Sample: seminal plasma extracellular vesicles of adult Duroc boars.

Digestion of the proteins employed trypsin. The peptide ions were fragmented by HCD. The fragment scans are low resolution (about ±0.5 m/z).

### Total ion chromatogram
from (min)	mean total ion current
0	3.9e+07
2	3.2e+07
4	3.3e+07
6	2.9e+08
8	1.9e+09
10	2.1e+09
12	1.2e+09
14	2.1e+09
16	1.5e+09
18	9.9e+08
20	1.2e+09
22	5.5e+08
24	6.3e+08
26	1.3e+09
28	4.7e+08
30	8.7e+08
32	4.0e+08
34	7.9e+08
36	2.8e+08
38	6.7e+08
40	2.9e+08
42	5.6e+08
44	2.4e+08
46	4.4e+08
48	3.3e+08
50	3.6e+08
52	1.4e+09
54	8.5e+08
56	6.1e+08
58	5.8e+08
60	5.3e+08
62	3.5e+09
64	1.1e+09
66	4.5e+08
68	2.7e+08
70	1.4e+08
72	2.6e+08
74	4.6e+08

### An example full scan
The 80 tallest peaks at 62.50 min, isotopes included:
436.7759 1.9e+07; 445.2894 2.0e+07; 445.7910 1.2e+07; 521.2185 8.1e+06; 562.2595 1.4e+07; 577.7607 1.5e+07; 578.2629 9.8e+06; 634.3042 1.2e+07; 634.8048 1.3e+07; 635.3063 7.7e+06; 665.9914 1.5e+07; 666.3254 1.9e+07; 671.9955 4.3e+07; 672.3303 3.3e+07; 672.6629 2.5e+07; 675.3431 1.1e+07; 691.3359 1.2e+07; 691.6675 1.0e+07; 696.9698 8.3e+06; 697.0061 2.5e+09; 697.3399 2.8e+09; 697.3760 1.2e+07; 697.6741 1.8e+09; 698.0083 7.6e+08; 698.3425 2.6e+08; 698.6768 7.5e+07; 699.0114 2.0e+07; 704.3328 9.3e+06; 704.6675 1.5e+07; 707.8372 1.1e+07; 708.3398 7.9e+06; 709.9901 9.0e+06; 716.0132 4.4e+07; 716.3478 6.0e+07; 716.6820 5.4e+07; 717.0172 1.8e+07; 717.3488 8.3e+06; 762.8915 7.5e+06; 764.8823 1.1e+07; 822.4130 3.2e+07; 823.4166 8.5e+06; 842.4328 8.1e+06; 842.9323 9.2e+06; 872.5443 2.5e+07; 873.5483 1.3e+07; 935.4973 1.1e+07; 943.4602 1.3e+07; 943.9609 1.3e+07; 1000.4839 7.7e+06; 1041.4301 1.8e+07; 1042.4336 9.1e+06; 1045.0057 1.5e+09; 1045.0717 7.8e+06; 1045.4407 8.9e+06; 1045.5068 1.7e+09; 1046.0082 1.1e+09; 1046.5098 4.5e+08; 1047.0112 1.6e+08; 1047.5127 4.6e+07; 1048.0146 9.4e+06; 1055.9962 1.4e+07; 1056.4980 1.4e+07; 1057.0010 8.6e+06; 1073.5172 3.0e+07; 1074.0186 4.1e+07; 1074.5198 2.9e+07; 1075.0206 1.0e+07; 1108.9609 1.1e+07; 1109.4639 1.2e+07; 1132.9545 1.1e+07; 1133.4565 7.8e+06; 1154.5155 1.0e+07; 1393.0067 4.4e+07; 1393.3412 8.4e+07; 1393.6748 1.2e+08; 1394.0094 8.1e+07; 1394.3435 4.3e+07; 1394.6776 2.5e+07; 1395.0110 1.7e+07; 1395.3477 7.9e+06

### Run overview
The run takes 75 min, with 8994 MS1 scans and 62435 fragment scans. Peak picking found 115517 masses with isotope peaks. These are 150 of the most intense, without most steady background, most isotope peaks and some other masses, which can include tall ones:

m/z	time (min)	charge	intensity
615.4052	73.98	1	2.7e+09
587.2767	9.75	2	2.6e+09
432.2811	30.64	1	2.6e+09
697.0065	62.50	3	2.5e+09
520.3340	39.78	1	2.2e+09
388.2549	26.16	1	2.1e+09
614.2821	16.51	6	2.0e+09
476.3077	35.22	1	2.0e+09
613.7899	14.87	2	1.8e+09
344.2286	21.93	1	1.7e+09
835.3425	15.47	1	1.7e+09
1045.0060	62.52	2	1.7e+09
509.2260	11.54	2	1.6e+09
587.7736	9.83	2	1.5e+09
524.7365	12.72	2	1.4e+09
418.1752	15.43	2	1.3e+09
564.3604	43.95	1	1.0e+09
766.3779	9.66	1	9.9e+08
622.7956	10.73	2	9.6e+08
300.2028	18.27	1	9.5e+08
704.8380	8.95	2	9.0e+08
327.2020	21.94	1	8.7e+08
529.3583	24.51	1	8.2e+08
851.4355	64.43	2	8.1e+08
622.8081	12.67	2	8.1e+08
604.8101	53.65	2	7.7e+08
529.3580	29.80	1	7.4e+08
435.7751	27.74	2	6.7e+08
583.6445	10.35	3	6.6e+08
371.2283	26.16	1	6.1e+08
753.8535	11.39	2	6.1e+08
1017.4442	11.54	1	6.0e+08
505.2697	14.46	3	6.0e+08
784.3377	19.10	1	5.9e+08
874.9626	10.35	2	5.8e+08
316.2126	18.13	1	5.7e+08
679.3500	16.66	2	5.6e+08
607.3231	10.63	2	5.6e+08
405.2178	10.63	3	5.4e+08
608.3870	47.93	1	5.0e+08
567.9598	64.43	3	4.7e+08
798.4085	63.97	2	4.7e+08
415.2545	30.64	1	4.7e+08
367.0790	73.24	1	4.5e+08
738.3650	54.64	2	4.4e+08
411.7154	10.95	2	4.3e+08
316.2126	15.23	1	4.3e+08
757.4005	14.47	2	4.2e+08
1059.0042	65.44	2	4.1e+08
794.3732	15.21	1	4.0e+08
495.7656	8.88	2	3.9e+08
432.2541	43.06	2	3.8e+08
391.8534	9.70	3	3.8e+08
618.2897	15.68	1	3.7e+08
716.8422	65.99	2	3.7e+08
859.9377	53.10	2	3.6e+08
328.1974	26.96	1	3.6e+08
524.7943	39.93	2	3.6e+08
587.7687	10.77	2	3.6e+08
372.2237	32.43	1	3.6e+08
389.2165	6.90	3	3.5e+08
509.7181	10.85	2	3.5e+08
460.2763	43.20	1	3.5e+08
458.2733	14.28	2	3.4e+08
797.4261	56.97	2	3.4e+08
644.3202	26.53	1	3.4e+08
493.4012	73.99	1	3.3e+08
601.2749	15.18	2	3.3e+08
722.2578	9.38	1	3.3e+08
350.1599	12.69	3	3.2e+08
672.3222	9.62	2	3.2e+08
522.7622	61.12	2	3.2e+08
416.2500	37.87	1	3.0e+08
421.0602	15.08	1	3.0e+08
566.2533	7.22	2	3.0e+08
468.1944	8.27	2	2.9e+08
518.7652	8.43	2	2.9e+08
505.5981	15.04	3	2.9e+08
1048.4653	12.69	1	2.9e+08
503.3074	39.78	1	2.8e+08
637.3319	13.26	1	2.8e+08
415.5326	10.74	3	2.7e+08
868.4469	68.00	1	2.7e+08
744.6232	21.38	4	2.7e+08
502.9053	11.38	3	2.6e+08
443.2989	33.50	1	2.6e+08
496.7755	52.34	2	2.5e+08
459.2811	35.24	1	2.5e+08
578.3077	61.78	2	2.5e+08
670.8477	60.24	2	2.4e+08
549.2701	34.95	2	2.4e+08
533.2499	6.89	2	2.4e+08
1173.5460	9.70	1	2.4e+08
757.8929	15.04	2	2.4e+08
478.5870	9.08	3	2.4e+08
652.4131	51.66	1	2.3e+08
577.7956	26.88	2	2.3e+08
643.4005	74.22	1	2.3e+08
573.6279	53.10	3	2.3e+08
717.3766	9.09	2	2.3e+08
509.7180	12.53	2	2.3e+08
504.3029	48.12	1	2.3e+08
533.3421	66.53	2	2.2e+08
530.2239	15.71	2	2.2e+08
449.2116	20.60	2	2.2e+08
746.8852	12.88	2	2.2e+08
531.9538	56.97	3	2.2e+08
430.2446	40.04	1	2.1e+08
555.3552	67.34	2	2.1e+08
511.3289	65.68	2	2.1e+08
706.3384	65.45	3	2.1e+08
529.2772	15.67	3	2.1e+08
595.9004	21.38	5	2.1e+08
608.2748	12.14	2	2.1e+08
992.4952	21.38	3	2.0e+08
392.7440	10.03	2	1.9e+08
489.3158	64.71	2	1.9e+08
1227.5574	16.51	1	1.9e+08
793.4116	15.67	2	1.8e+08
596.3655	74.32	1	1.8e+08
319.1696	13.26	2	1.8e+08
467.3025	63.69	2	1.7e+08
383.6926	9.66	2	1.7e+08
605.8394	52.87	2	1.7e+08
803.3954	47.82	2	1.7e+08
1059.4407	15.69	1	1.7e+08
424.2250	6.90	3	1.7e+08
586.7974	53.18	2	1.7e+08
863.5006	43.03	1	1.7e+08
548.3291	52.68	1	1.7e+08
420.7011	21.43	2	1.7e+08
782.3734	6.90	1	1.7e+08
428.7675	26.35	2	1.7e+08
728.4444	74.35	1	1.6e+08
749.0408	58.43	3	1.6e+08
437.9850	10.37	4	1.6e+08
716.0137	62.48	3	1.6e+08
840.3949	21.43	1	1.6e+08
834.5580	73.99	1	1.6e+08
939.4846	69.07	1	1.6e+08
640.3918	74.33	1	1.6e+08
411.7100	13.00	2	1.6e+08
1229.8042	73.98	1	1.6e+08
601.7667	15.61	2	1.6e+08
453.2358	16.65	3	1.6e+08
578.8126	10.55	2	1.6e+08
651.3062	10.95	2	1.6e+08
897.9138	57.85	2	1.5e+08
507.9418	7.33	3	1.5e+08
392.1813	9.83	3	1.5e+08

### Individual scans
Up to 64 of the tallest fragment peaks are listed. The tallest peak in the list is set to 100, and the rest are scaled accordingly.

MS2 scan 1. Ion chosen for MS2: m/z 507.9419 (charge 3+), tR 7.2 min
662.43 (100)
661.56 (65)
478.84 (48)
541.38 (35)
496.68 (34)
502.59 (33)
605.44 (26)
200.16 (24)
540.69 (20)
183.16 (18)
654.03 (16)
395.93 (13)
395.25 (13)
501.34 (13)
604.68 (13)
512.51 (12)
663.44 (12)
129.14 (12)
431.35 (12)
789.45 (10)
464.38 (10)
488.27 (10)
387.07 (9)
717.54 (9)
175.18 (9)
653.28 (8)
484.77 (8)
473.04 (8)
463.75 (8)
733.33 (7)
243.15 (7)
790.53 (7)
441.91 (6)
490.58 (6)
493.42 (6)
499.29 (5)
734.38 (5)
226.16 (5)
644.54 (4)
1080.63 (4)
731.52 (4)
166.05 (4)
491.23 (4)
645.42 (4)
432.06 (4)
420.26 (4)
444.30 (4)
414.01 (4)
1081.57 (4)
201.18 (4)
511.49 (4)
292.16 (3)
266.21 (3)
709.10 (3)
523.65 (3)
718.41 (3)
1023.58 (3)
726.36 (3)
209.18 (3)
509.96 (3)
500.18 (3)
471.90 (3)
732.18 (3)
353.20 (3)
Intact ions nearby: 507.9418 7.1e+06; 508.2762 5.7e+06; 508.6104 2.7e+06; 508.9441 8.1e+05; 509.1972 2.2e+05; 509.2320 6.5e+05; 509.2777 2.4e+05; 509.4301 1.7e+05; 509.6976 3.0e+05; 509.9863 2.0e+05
Peptide call: AQNKGPHKC(cam)GGVLR
Est. probability: 0.99
Peak identities:
175.18,y1
183.16,b2-17
200.16,b2
395.25,y7^2
431.35,b8^2
444.30,y4
463.75,y8^2
499.29,b5
501.34,y5
511.49,b9^2
512.51,y9^2
540.69,y10^2
604.68,y11^2
661.56,y6 or y12^2
733.33,b7
789.45,y7
1023.58,y9
1080.63,y10
1081.57,y10 iso1

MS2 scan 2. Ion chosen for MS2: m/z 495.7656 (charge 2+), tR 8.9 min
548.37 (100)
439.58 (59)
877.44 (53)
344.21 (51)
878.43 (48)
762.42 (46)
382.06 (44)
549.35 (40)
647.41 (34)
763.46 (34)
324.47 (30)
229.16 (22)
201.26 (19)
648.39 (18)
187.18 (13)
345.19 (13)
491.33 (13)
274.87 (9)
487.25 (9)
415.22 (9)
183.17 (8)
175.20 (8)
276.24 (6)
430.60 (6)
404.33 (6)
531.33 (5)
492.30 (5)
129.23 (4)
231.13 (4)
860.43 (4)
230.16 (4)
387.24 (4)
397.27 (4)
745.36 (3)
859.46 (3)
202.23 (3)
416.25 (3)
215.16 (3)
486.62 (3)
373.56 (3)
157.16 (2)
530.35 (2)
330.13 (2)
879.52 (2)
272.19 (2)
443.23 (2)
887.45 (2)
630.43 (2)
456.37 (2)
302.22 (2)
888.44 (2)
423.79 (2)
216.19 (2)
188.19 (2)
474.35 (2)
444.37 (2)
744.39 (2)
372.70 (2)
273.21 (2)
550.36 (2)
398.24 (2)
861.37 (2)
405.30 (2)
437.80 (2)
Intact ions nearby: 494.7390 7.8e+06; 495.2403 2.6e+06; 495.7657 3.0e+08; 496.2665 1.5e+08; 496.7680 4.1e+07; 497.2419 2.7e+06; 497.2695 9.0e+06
Peptide call: IDDVGSKTR
Est. probability: 0.99
Peak identities:
157.16,y1-18
175.20,y1
201.26,a2
229.16,b2
274.87,y5^2
276.24,y2
324.47,y6^2
344.21,b3
382.06,y7^2
387.24,y3-17
404.33,y3
405.30,y3 iso1
415.22,a4
439.58,y8^2
443.23,b4
491.33,y4
492.30,y4 iso1
530.35,y5-18
531.33,y5-17
548.37,y5
549.35,y5 iso1
630.43,y6-17
647.41,y6
648.39,y6 iso1
745.36,y7-17
762.42,y7
859.46,y8-18
860.43,y8-17
861.37,y8-17 iso1
877.44,y8

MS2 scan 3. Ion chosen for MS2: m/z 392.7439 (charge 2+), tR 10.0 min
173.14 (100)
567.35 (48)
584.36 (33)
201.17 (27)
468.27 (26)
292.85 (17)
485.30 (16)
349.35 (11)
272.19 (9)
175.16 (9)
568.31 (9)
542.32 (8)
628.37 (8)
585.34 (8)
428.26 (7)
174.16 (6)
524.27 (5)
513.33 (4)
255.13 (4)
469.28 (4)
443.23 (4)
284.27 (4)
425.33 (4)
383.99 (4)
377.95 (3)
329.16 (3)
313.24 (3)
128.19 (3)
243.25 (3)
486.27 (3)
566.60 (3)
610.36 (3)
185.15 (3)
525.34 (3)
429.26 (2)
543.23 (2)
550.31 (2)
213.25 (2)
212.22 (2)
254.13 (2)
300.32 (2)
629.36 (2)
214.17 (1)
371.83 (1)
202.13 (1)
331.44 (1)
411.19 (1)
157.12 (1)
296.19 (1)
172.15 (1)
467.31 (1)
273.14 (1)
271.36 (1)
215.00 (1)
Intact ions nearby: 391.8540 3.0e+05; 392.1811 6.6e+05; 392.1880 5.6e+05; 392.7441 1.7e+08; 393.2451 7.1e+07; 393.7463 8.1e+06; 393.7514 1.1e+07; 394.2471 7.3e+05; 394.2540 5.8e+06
Peptide call: SIVGRPR
Est. probability: 0.99
Peak identities:
173.14,a2
175.16,y1
201.17,b2
243.25,y4^2
255.13,y2-17
272.19,y2 or a3
292.85,y5^2
349.35,y6^2
428.26,y3
429.26,y3 iso1
468.27,y4-17
469.28,y4-17 iso1
485.30,y4
486.27,y4 iso1
513.33,b5
567.35,y5-17
568.31,y5-17 iso1
584.36,y5
585.34,y5 iso1
610.36,b6

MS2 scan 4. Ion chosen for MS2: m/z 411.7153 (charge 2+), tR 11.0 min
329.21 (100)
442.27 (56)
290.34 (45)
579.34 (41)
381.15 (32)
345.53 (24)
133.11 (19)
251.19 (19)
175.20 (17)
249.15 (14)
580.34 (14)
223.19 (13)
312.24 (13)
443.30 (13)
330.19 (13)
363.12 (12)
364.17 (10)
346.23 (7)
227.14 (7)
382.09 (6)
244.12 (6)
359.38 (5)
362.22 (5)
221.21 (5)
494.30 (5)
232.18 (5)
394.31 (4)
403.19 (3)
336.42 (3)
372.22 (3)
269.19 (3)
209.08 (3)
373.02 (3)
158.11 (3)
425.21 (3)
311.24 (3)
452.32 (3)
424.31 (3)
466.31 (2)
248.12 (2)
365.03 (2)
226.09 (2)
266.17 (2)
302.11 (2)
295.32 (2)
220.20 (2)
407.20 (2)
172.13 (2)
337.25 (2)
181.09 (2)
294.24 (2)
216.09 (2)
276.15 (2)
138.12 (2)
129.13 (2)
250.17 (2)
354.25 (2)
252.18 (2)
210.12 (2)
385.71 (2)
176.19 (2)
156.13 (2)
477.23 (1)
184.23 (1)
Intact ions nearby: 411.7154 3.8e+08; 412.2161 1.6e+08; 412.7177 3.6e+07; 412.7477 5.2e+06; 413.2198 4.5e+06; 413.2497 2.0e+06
Peptide call: DQHLPGR
Est. probability: 0.99
Peak identities:
158.11,y1-17
175.20,y1
226.09,b2-18
227.14,b2-17
232.18,y2
244.12,b2
290.34,y5^2
311.24,y3-18
312.24,y3-17
329.21,y3
363.12,b3-18
381.15,b3
382.09,b3 iso1
424.31,y4-18
442.27,y4
443.30,y4 iso1
494.30,b4
579.34,y5
580.34,y5 iso1

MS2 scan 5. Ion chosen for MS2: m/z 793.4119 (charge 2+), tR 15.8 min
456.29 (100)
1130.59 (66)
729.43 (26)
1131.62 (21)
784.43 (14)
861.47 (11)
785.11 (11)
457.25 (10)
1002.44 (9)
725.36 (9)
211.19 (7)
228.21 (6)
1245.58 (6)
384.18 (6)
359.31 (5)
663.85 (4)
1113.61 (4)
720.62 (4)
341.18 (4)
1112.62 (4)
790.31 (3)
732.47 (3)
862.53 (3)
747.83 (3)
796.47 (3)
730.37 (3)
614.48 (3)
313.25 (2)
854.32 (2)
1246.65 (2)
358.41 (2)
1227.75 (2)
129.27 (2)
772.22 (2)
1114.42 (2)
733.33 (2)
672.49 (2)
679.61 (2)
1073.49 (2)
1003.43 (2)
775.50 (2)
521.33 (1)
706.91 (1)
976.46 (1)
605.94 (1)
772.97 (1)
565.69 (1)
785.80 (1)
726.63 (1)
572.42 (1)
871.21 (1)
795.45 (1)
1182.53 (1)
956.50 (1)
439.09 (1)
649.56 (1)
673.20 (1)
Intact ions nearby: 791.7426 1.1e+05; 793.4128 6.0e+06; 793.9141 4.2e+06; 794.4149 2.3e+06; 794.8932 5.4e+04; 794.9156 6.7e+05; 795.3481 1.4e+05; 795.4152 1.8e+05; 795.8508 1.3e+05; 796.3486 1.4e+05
Peptide call: ARIN(deam)GPDEC(cam)GRVIK
Est. probability: 0.99
Peak identities:
211.19,b2-17
228.21,b2
313.25,a3
359.31,y3
456.29,b4
457.25,b4 iso1
572.42,y5
663.85,b12^2
725.36,b7
732.47,y6
733.33,y6 iso1
784.43,parent-18^2
854.32,b8
861.47,y7
862.53,y7 iso1
1112.62,y10-18
1113.61,y10-17
1114.42,y10-17 iso1
1130.59,y10
1131.62,y10 iso1
1245.58,y11
1246.65,y11 iso1

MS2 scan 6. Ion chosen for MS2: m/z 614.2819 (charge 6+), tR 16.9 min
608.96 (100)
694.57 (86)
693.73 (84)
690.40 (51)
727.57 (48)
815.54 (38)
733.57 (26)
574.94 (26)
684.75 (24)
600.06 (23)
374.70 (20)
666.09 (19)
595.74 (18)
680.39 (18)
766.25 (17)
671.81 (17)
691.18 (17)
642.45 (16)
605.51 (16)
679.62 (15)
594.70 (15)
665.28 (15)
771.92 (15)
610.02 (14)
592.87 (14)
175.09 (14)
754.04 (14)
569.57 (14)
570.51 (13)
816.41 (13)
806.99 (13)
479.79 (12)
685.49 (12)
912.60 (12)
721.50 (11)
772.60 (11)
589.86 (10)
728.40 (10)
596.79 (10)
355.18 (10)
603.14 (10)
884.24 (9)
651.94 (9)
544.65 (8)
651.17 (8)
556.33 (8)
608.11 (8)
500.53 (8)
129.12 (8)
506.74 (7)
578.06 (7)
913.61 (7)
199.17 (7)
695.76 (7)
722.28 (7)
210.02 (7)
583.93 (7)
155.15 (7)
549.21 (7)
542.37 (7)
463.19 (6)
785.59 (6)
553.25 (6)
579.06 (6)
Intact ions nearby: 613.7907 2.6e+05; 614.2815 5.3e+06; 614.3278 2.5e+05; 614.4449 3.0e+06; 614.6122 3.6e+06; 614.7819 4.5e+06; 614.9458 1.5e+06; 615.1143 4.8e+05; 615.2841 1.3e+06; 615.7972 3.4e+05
Peptide call: C(cam)DNC(cam)RRPGAELGPEGSTGHSYNQYSQRYHQR
Est. probability: 0.90
Peak identities:
175.09,y1
569.57,y8^2
603.14,y4
608.96,b10^2
642.45,y15^3
690.40,y17^3 or y10^2
693.73,b12^2
733.57,y18^3 or b13-18^2
771.92,y11^2
806.99,b14^2
815.54,y12^2
912.60,y14^2

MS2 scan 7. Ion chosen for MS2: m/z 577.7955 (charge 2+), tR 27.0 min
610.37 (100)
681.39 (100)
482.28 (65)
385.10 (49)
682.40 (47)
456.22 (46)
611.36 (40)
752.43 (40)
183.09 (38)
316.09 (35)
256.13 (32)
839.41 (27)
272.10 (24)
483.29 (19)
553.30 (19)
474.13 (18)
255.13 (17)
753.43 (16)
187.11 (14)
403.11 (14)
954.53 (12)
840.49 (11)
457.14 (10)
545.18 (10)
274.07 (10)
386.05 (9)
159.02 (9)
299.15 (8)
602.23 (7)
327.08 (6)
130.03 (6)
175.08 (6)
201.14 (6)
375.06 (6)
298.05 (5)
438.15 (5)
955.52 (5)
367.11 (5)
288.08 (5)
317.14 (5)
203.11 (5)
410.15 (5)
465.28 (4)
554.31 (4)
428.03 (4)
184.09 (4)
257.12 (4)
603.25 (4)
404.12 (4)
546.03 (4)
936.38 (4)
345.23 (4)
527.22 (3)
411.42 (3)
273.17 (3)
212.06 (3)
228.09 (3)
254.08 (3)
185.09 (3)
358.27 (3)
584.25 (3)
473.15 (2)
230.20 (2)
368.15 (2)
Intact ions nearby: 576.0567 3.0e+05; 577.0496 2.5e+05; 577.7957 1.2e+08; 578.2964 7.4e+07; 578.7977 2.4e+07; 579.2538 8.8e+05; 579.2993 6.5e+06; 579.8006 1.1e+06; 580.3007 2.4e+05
Peptide call: (ac)-SADSAAGAPLPR
Est. probability: 0.99
Peak identities:
130.03,b1
175.08,y1
183.09,b2-18
201.14,b2
254.08,y2-18
255.13,y2-17
272.10,y2
288.08,a3
298.05,b3-18
316.09,b3
375.06,a4
385.10,b4-18 or y3
403.11,b4
404.12,b4 iso1
456.22,b5-18
457.14,b5-18 iso1
465.28,y4-17
474.13,b5
482.28,y4
483.29,y4 iso1
527.22,b6-18
545.18,b6
546.03,b6 iso1
553.30,y5
554.31,y5 iso1
584.25,b7-18
602.23,b7
603.25,b7 iso1
610.37,y6
611.36,y6 iso1
681.39,y7
682.40,y7 iso1
752.43,y8
753.43,y8 iso1
839.41,y9
840.49,y9 iso1
936.38,y10-18
954.53,y10
955.52,y10 iso1

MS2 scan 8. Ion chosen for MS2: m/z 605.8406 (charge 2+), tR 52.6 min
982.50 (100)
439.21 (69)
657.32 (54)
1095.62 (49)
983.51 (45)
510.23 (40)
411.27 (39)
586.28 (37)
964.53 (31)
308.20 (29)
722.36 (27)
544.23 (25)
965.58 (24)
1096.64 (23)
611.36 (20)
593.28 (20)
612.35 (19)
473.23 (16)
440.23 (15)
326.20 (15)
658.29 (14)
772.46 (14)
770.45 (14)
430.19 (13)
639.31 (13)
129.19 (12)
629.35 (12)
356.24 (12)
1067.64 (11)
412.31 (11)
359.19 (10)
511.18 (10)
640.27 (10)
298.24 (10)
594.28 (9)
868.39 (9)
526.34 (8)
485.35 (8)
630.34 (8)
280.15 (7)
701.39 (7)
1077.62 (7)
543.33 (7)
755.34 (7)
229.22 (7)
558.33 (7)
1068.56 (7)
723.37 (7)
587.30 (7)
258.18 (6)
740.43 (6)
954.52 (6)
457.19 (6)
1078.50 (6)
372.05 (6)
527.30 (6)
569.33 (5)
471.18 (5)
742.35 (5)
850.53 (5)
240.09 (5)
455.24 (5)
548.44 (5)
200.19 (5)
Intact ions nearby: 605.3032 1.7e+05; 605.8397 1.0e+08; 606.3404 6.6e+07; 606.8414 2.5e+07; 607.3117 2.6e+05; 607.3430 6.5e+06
Peptide call: (pyro)-QTIIATEKNIP
Est. probability: 0.99
Peak identities:
229.22,y2
298.24,a3
308.20,b3-18
326.20,b3
411.27,a4
439.21,b4
440.23,b4 iso1
471.18,y4
510.23,b5
511.18,b5 iso1
593.28,b6-18
611.36,b6
701.39,y6
722.36,b7-18
740.43,b7
755.34,y7-17
772.46,y7
850.53,b8-18
868.39,b8
954.52,a9
964.53,b9-18
965.58,b9-18 iso1
982.50,b9
983.51,b9 iso1
1067.64,a10
1077.62,b10-18
1095.62,b10
1096.64,b10 iso1

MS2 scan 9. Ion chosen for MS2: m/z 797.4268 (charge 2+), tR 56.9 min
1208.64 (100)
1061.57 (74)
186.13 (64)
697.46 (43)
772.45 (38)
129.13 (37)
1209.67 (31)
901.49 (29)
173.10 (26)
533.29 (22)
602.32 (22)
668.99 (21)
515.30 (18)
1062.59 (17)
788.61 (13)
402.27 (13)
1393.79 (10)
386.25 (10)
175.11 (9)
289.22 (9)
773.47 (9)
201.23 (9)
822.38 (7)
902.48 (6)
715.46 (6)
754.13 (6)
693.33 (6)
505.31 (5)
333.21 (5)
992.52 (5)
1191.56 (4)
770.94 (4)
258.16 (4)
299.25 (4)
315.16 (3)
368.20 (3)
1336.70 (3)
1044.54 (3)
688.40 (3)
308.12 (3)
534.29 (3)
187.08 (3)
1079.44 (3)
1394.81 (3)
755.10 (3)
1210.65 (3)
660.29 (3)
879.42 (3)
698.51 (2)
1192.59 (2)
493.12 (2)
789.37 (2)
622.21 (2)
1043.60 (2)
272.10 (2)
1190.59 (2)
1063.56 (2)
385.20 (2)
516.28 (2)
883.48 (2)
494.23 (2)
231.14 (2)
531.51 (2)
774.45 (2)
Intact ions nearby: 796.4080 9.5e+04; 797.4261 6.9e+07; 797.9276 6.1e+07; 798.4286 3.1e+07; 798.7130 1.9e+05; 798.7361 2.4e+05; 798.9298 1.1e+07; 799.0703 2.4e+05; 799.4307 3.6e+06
Peptide call: SLGKFC(cam)EGLSILNR
Est. probability: 0.99
Peak identities:
173.10,a2
175.11,y1
201.23,b2
258.16,b3
272.10,y2-17
289.22,y2
368.20,b4-18
385.20,y3-17
386.25,b4
402.27,y3
505.31,a5
515.30,y4 or b5-18
533.29,b5
534.29,b5 iso1
602.32,y5
668.99,y11^2
688.40,y12-18^2
693.33,b6
697.46,y12^2 or y6-18
715.46,y6
754.13,y13^2
772.45,y7
773.47,y7 iso1
788.61,parent-18^2
822.38,b7
879.42,b8
883.48,y8-18
901.49,y8
902.48,y8 iso1
992.52,b9
1043.60,y9-18
1044.54,y9-17
1061.57,y9
1062.59,y9 iso1
1079.44,b10
1190.59,y10-18
1191.56,y10-17
1192.59,b11
1208.64,y10
1209.67,y10 iso1
1336.70,y11
1393.79,y12
1394.81,y12 iso1

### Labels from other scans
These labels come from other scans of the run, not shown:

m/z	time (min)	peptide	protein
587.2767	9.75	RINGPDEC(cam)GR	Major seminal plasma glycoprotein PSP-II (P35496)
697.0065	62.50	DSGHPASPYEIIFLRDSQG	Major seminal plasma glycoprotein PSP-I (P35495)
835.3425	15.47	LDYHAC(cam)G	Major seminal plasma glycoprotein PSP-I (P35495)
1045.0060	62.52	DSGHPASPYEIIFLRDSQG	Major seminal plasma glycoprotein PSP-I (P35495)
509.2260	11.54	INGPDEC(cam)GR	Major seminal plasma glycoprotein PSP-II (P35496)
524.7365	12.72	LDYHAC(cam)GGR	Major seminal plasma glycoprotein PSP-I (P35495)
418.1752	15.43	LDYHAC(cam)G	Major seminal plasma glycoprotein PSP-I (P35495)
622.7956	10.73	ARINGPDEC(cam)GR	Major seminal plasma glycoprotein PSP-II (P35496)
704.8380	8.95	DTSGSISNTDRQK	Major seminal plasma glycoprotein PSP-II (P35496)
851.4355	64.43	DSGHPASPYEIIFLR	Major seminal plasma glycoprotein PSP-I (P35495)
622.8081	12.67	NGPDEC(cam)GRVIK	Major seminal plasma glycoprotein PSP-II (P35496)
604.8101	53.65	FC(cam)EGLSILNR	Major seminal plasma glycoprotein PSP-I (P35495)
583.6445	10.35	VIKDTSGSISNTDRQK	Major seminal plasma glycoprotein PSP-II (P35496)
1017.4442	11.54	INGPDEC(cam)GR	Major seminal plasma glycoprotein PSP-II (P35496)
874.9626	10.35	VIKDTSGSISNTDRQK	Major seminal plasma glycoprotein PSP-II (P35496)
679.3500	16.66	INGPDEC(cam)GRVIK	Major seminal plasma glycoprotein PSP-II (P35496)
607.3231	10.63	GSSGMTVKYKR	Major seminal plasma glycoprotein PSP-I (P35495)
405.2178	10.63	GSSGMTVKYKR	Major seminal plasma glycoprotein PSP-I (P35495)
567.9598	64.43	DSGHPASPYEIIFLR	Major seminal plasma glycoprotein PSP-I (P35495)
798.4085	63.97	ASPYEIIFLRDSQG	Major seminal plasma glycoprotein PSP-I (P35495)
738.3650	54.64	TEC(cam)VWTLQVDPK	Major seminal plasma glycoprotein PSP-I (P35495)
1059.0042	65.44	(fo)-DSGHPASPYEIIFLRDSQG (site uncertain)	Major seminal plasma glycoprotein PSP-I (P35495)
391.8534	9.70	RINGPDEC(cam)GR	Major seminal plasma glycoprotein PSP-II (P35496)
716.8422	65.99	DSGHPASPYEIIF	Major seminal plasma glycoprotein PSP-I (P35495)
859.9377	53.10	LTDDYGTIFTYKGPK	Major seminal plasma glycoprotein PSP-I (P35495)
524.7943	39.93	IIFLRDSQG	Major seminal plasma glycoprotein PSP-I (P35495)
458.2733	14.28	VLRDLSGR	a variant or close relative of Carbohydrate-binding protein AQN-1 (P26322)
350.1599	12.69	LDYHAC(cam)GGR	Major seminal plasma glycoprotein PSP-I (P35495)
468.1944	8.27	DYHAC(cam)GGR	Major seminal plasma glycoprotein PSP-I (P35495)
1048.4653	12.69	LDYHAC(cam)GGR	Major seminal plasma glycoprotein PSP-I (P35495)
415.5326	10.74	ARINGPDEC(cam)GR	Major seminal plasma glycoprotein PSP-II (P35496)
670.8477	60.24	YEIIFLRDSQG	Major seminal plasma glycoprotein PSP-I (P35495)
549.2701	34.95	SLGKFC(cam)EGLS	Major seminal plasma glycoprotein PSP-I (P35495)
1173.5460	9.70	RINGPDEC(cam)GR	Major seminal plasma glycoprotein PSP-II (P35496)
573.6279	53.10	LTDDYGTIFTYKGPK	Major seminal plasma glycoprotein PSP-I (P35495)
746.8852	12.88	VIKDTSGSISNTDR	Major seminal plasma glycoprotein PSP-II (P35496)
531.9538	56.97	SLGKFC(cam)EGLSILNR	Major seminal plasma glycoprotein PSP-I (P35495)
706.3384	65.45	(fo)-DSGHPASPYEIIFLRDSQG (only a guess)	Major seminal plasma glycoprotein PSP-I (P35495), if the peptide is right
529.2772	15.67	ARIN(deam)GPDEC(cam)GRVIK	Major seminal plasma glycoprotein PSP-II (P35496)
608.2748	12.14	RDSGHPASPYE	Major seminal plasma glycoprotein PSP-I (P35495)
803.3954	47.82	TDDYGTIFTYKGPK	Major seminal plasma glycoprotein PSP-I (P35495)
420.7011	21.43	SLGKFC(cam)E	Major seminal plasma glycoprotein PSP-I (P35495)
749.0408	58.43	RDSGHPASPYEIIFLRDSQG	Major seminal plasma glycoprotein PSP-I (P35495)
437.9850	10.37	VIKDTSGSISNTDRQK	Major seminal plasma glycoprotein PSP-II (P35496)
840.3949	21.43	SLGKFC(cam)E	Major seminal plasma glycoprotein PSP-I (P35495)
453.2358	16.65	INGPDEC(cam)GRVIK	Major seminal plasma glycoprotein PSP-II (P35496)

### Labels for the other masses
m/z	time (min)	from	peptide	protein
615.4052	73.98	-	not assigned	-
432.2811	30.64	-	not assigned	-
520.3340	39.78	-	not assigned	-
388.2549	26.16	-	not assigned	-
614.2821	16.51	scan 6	C(cam)DNC(cam)RRPGAELGPEGSTGHSYNQYSQRYHQR	FN1
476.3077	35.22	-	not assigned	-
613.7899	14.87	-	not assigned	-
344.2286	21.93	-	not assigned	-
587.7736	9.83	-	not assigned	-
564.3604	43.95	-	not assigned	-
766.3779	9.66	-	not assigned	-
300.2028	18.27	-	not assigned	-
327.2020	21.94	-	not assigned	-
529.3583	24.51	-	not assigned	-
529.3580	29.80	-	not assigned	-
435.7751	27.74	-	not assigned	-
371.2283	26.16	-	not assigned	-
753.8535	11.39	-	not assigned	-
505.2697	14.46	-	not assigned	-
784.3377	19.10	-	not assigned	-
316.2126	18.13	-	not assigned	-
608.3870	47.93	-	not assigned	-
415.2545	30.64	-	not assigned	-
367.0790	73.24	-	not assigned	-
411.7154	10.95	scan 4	DQHLPGR	Seminal plasma protein pB1 (P80964)
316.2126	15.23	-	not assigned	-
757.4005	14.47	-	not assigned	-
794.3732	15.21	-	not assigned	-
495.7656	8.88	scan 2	IDDVGSKTR	BSG
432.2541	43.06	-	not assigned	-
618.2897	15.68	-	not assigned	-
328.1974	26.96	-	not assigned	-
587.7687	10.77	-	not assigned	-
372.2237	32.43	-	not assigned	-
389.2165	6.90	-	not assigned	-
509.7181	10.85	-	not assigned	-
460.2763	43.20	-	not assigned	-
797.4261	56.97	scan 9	SLGKFC(cam)EGLSILNR	Major seminal plasma glycoprotein PSP-I (P35495)
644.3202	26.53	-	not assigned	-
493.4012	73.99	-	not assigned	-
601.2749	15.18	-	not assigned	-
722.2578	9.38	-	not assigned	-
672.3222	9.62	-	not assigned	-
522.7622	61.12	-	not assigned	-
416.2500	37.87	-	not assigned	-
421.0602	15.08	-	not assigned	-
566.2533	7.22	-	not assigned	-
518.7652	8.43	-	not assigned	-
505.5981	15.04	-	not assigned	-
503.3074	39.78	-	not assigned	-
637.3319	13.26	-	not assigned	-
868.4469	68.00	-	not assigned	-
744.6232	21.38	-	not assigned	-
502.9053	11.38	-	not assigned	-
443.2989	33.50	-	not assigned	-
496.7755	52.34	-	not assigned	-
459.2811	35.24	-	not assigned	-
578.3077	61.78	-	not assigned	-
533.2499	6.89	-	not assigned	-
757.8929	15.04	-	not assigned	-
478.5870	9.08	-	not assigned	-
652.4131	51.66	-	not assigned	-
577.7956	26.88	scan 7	(ac)-SADSAAGAPLPR	NHERF1
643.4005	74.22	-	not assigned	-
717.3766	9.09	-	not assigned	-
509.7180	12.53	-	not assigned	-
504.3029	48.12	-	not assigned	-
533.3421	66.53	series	likely a PEG-type polymer or detergent, one of a series with steps of C2H4O	-
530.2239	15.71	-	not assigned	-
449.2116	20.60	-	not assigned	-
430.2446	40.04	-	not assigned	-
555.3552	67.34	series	likely a PEG-type polymer or detergent, one of a series with steps of C2H4O	-
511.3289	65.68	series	likely a PEG-type polymer or detergent, one of a series with steps of C2H4O	-
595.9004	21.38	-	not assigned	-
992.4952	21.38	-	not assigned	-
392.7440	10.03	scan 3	SIVGRPR	ACTB (or a close relative)
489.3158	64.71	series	likely a PEG-type polymer or detergent, one of a series with steps of C2H4O	-
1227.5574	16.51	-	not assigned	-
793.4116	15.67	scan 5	ARIN(deam)GPDEC(cam)GRVIK	Major seminal plasma glycoprotein PSP-II (P35496)
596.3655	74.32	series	likely a PEG-type polymer or detergent, one of a series with steps of C2H4O	-
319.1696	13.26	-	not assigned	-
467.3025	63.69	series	likely a PEG-type polymer or detergent, one of a series with steps of C2H4O	-
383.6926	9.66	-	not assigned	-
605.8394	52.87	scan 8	(pyro)-QTIIATEKNIP	Carbohydrate-binding protein AWN (P26776)
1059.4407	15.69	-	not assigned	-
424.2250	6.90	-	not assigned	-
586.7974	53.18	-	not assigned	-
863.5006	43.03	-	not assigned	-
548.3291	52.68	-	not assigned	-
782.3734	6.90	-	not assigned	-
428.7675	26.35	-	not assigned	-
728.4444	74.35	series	likely a PEG-type polymer or detergent, one of a series with steps of C2H4O	-
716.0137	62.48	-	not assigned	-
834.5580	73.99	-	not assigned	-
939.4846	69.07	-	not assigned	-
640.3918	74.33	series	likely a PEG-type polymer or detergent, one of a series with steps of C2H4O	-
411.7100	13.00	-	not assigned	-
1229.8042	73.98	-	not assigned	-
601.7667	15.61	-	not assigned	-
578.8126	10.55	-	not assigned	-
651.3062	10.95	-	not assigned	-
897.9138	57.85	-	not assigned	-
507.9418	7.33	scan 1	AQNKGPHKC(cam)GGVLR	Carbohydrate-binding protein AQN-1 (P26322)
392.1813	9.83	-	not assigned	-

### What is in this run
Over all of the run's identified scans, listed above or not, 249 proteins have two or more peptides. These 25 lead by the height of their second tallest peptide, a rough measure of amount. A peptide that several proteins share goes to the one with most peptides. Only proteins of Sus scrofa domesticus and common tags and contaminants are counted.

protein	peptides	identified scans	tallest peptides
Major seminal plasma glycoprotein PSP-II (P35496)	51	239	2.6e+09 1.6e+09 9.6e+08
Major seminal plasma glycoprotein PSP-I (P35495)	105	502	2.5e+09 1.4e+09 1.3e+09
Carbohydrate-binding protein AQN-1 (P26322)	39	83	3.4e+08 1.5e+08 8.6e+07
Actin, cytoplasmic 1 (ACTB, Q6QAQ1)	55	180	1.9e+08 1.4e+08 1.0e+08
Carbohydrate-binding protein AWN (P26776)	23	47	1.7e+08 7.3e+07 3.8e+07
Na(+)/H(+) exchange regulatory cofactor NHE-RF (NHERF1, A0A4X1SHQ2)	50	102	2.3e+08 5.1e+07 1.0e+07
BAR/IMD domain-containing adapter protein 2 (A0A480HME1)	48	99	8.7e+07 4.7e+07 2.5e+07
Ezrin (EZR, A0A4X1VVJ4)	70	131	7.2e+07 3.3e+07 2.5e+07
Basigin (BSG, A0A0B8RT65)	18	38	3.9e+08 3.0e+07 2.0e+07
Trypsin (P00761)	20	52	4.3e+07 2.7e+07 1.2e+07
Fibronectin (FN1, A0A8D1VDG8)	143	293	2.0e+09 2.3e+07 1.4e+07
Tropomyosin 3 (TPM3, A0A0B8RZ16)	12	24	6.7e+07 2.3e+07 4.3e+06
Brain abundant membrane attached signal protein 1 (BASP1, A0A4X1TM42)	50	73	1.9e+07 1.9e+07 9.8e+06
Seminal plasma sperm motility inhibitor (SPMI, Q28920)	27	61	2.1e+07 1.4e+07 1.1e+07
Alkaline phosphatase (ALPL, A0A8D1WF37)	9	11	6.1e+07 1.3e+07 8.4e+06
Tyrosine 3-monooxygenase/tryptophan 5-monooxygenase activation protein zeta (YWHAZ, A0A8D0K004)	7	17	6.4e+07 1.2e+07 9.8e+05
Seminal plasma protein pB1 (P80964)	12	21	4.3e+08 1.1e+07 7.0e+06
Peptidase S1 domain-containing protein (PRSS8, A0A8D0TX74)	5	8	1.5e+07 1.1e+07 3.2e+05
Plastin-3 (PLS3, A0A4X1V9E1)	15	24	1.1e+07 9.7e+06 1.0e+06
Glutathione hydrolase 1 proenzyme (GGT1, P20735)	27	62	1.1e+07 8.5e+06 7.5e+06
Cysteine rich secretory protein 1 (CRISP1, A0A8D0S0L0)	11	17	1.7e+07 8.5e+06 7.8e+06
Cofilin-1 (CFL1, P10668)	13	22	8.6e+07 8.1e+06 4.7e+06
Sperm-associated acrosin inhibitor (P26461)	25	73	1.4e+07 7.9e+06 5.8e+06
Tyrosine 3-monooxygenase/tryptophan 5-monooxygenase activation protein, beta (YWHAB, A0A0B8RVD2)	4	8	1.4e+07 7.8e+06 3.0e+06
Monocarboxylate transporter 1 (SMCT1, B2CZF5)	7	9	1.2e+07 7.5e+06 4.6e+06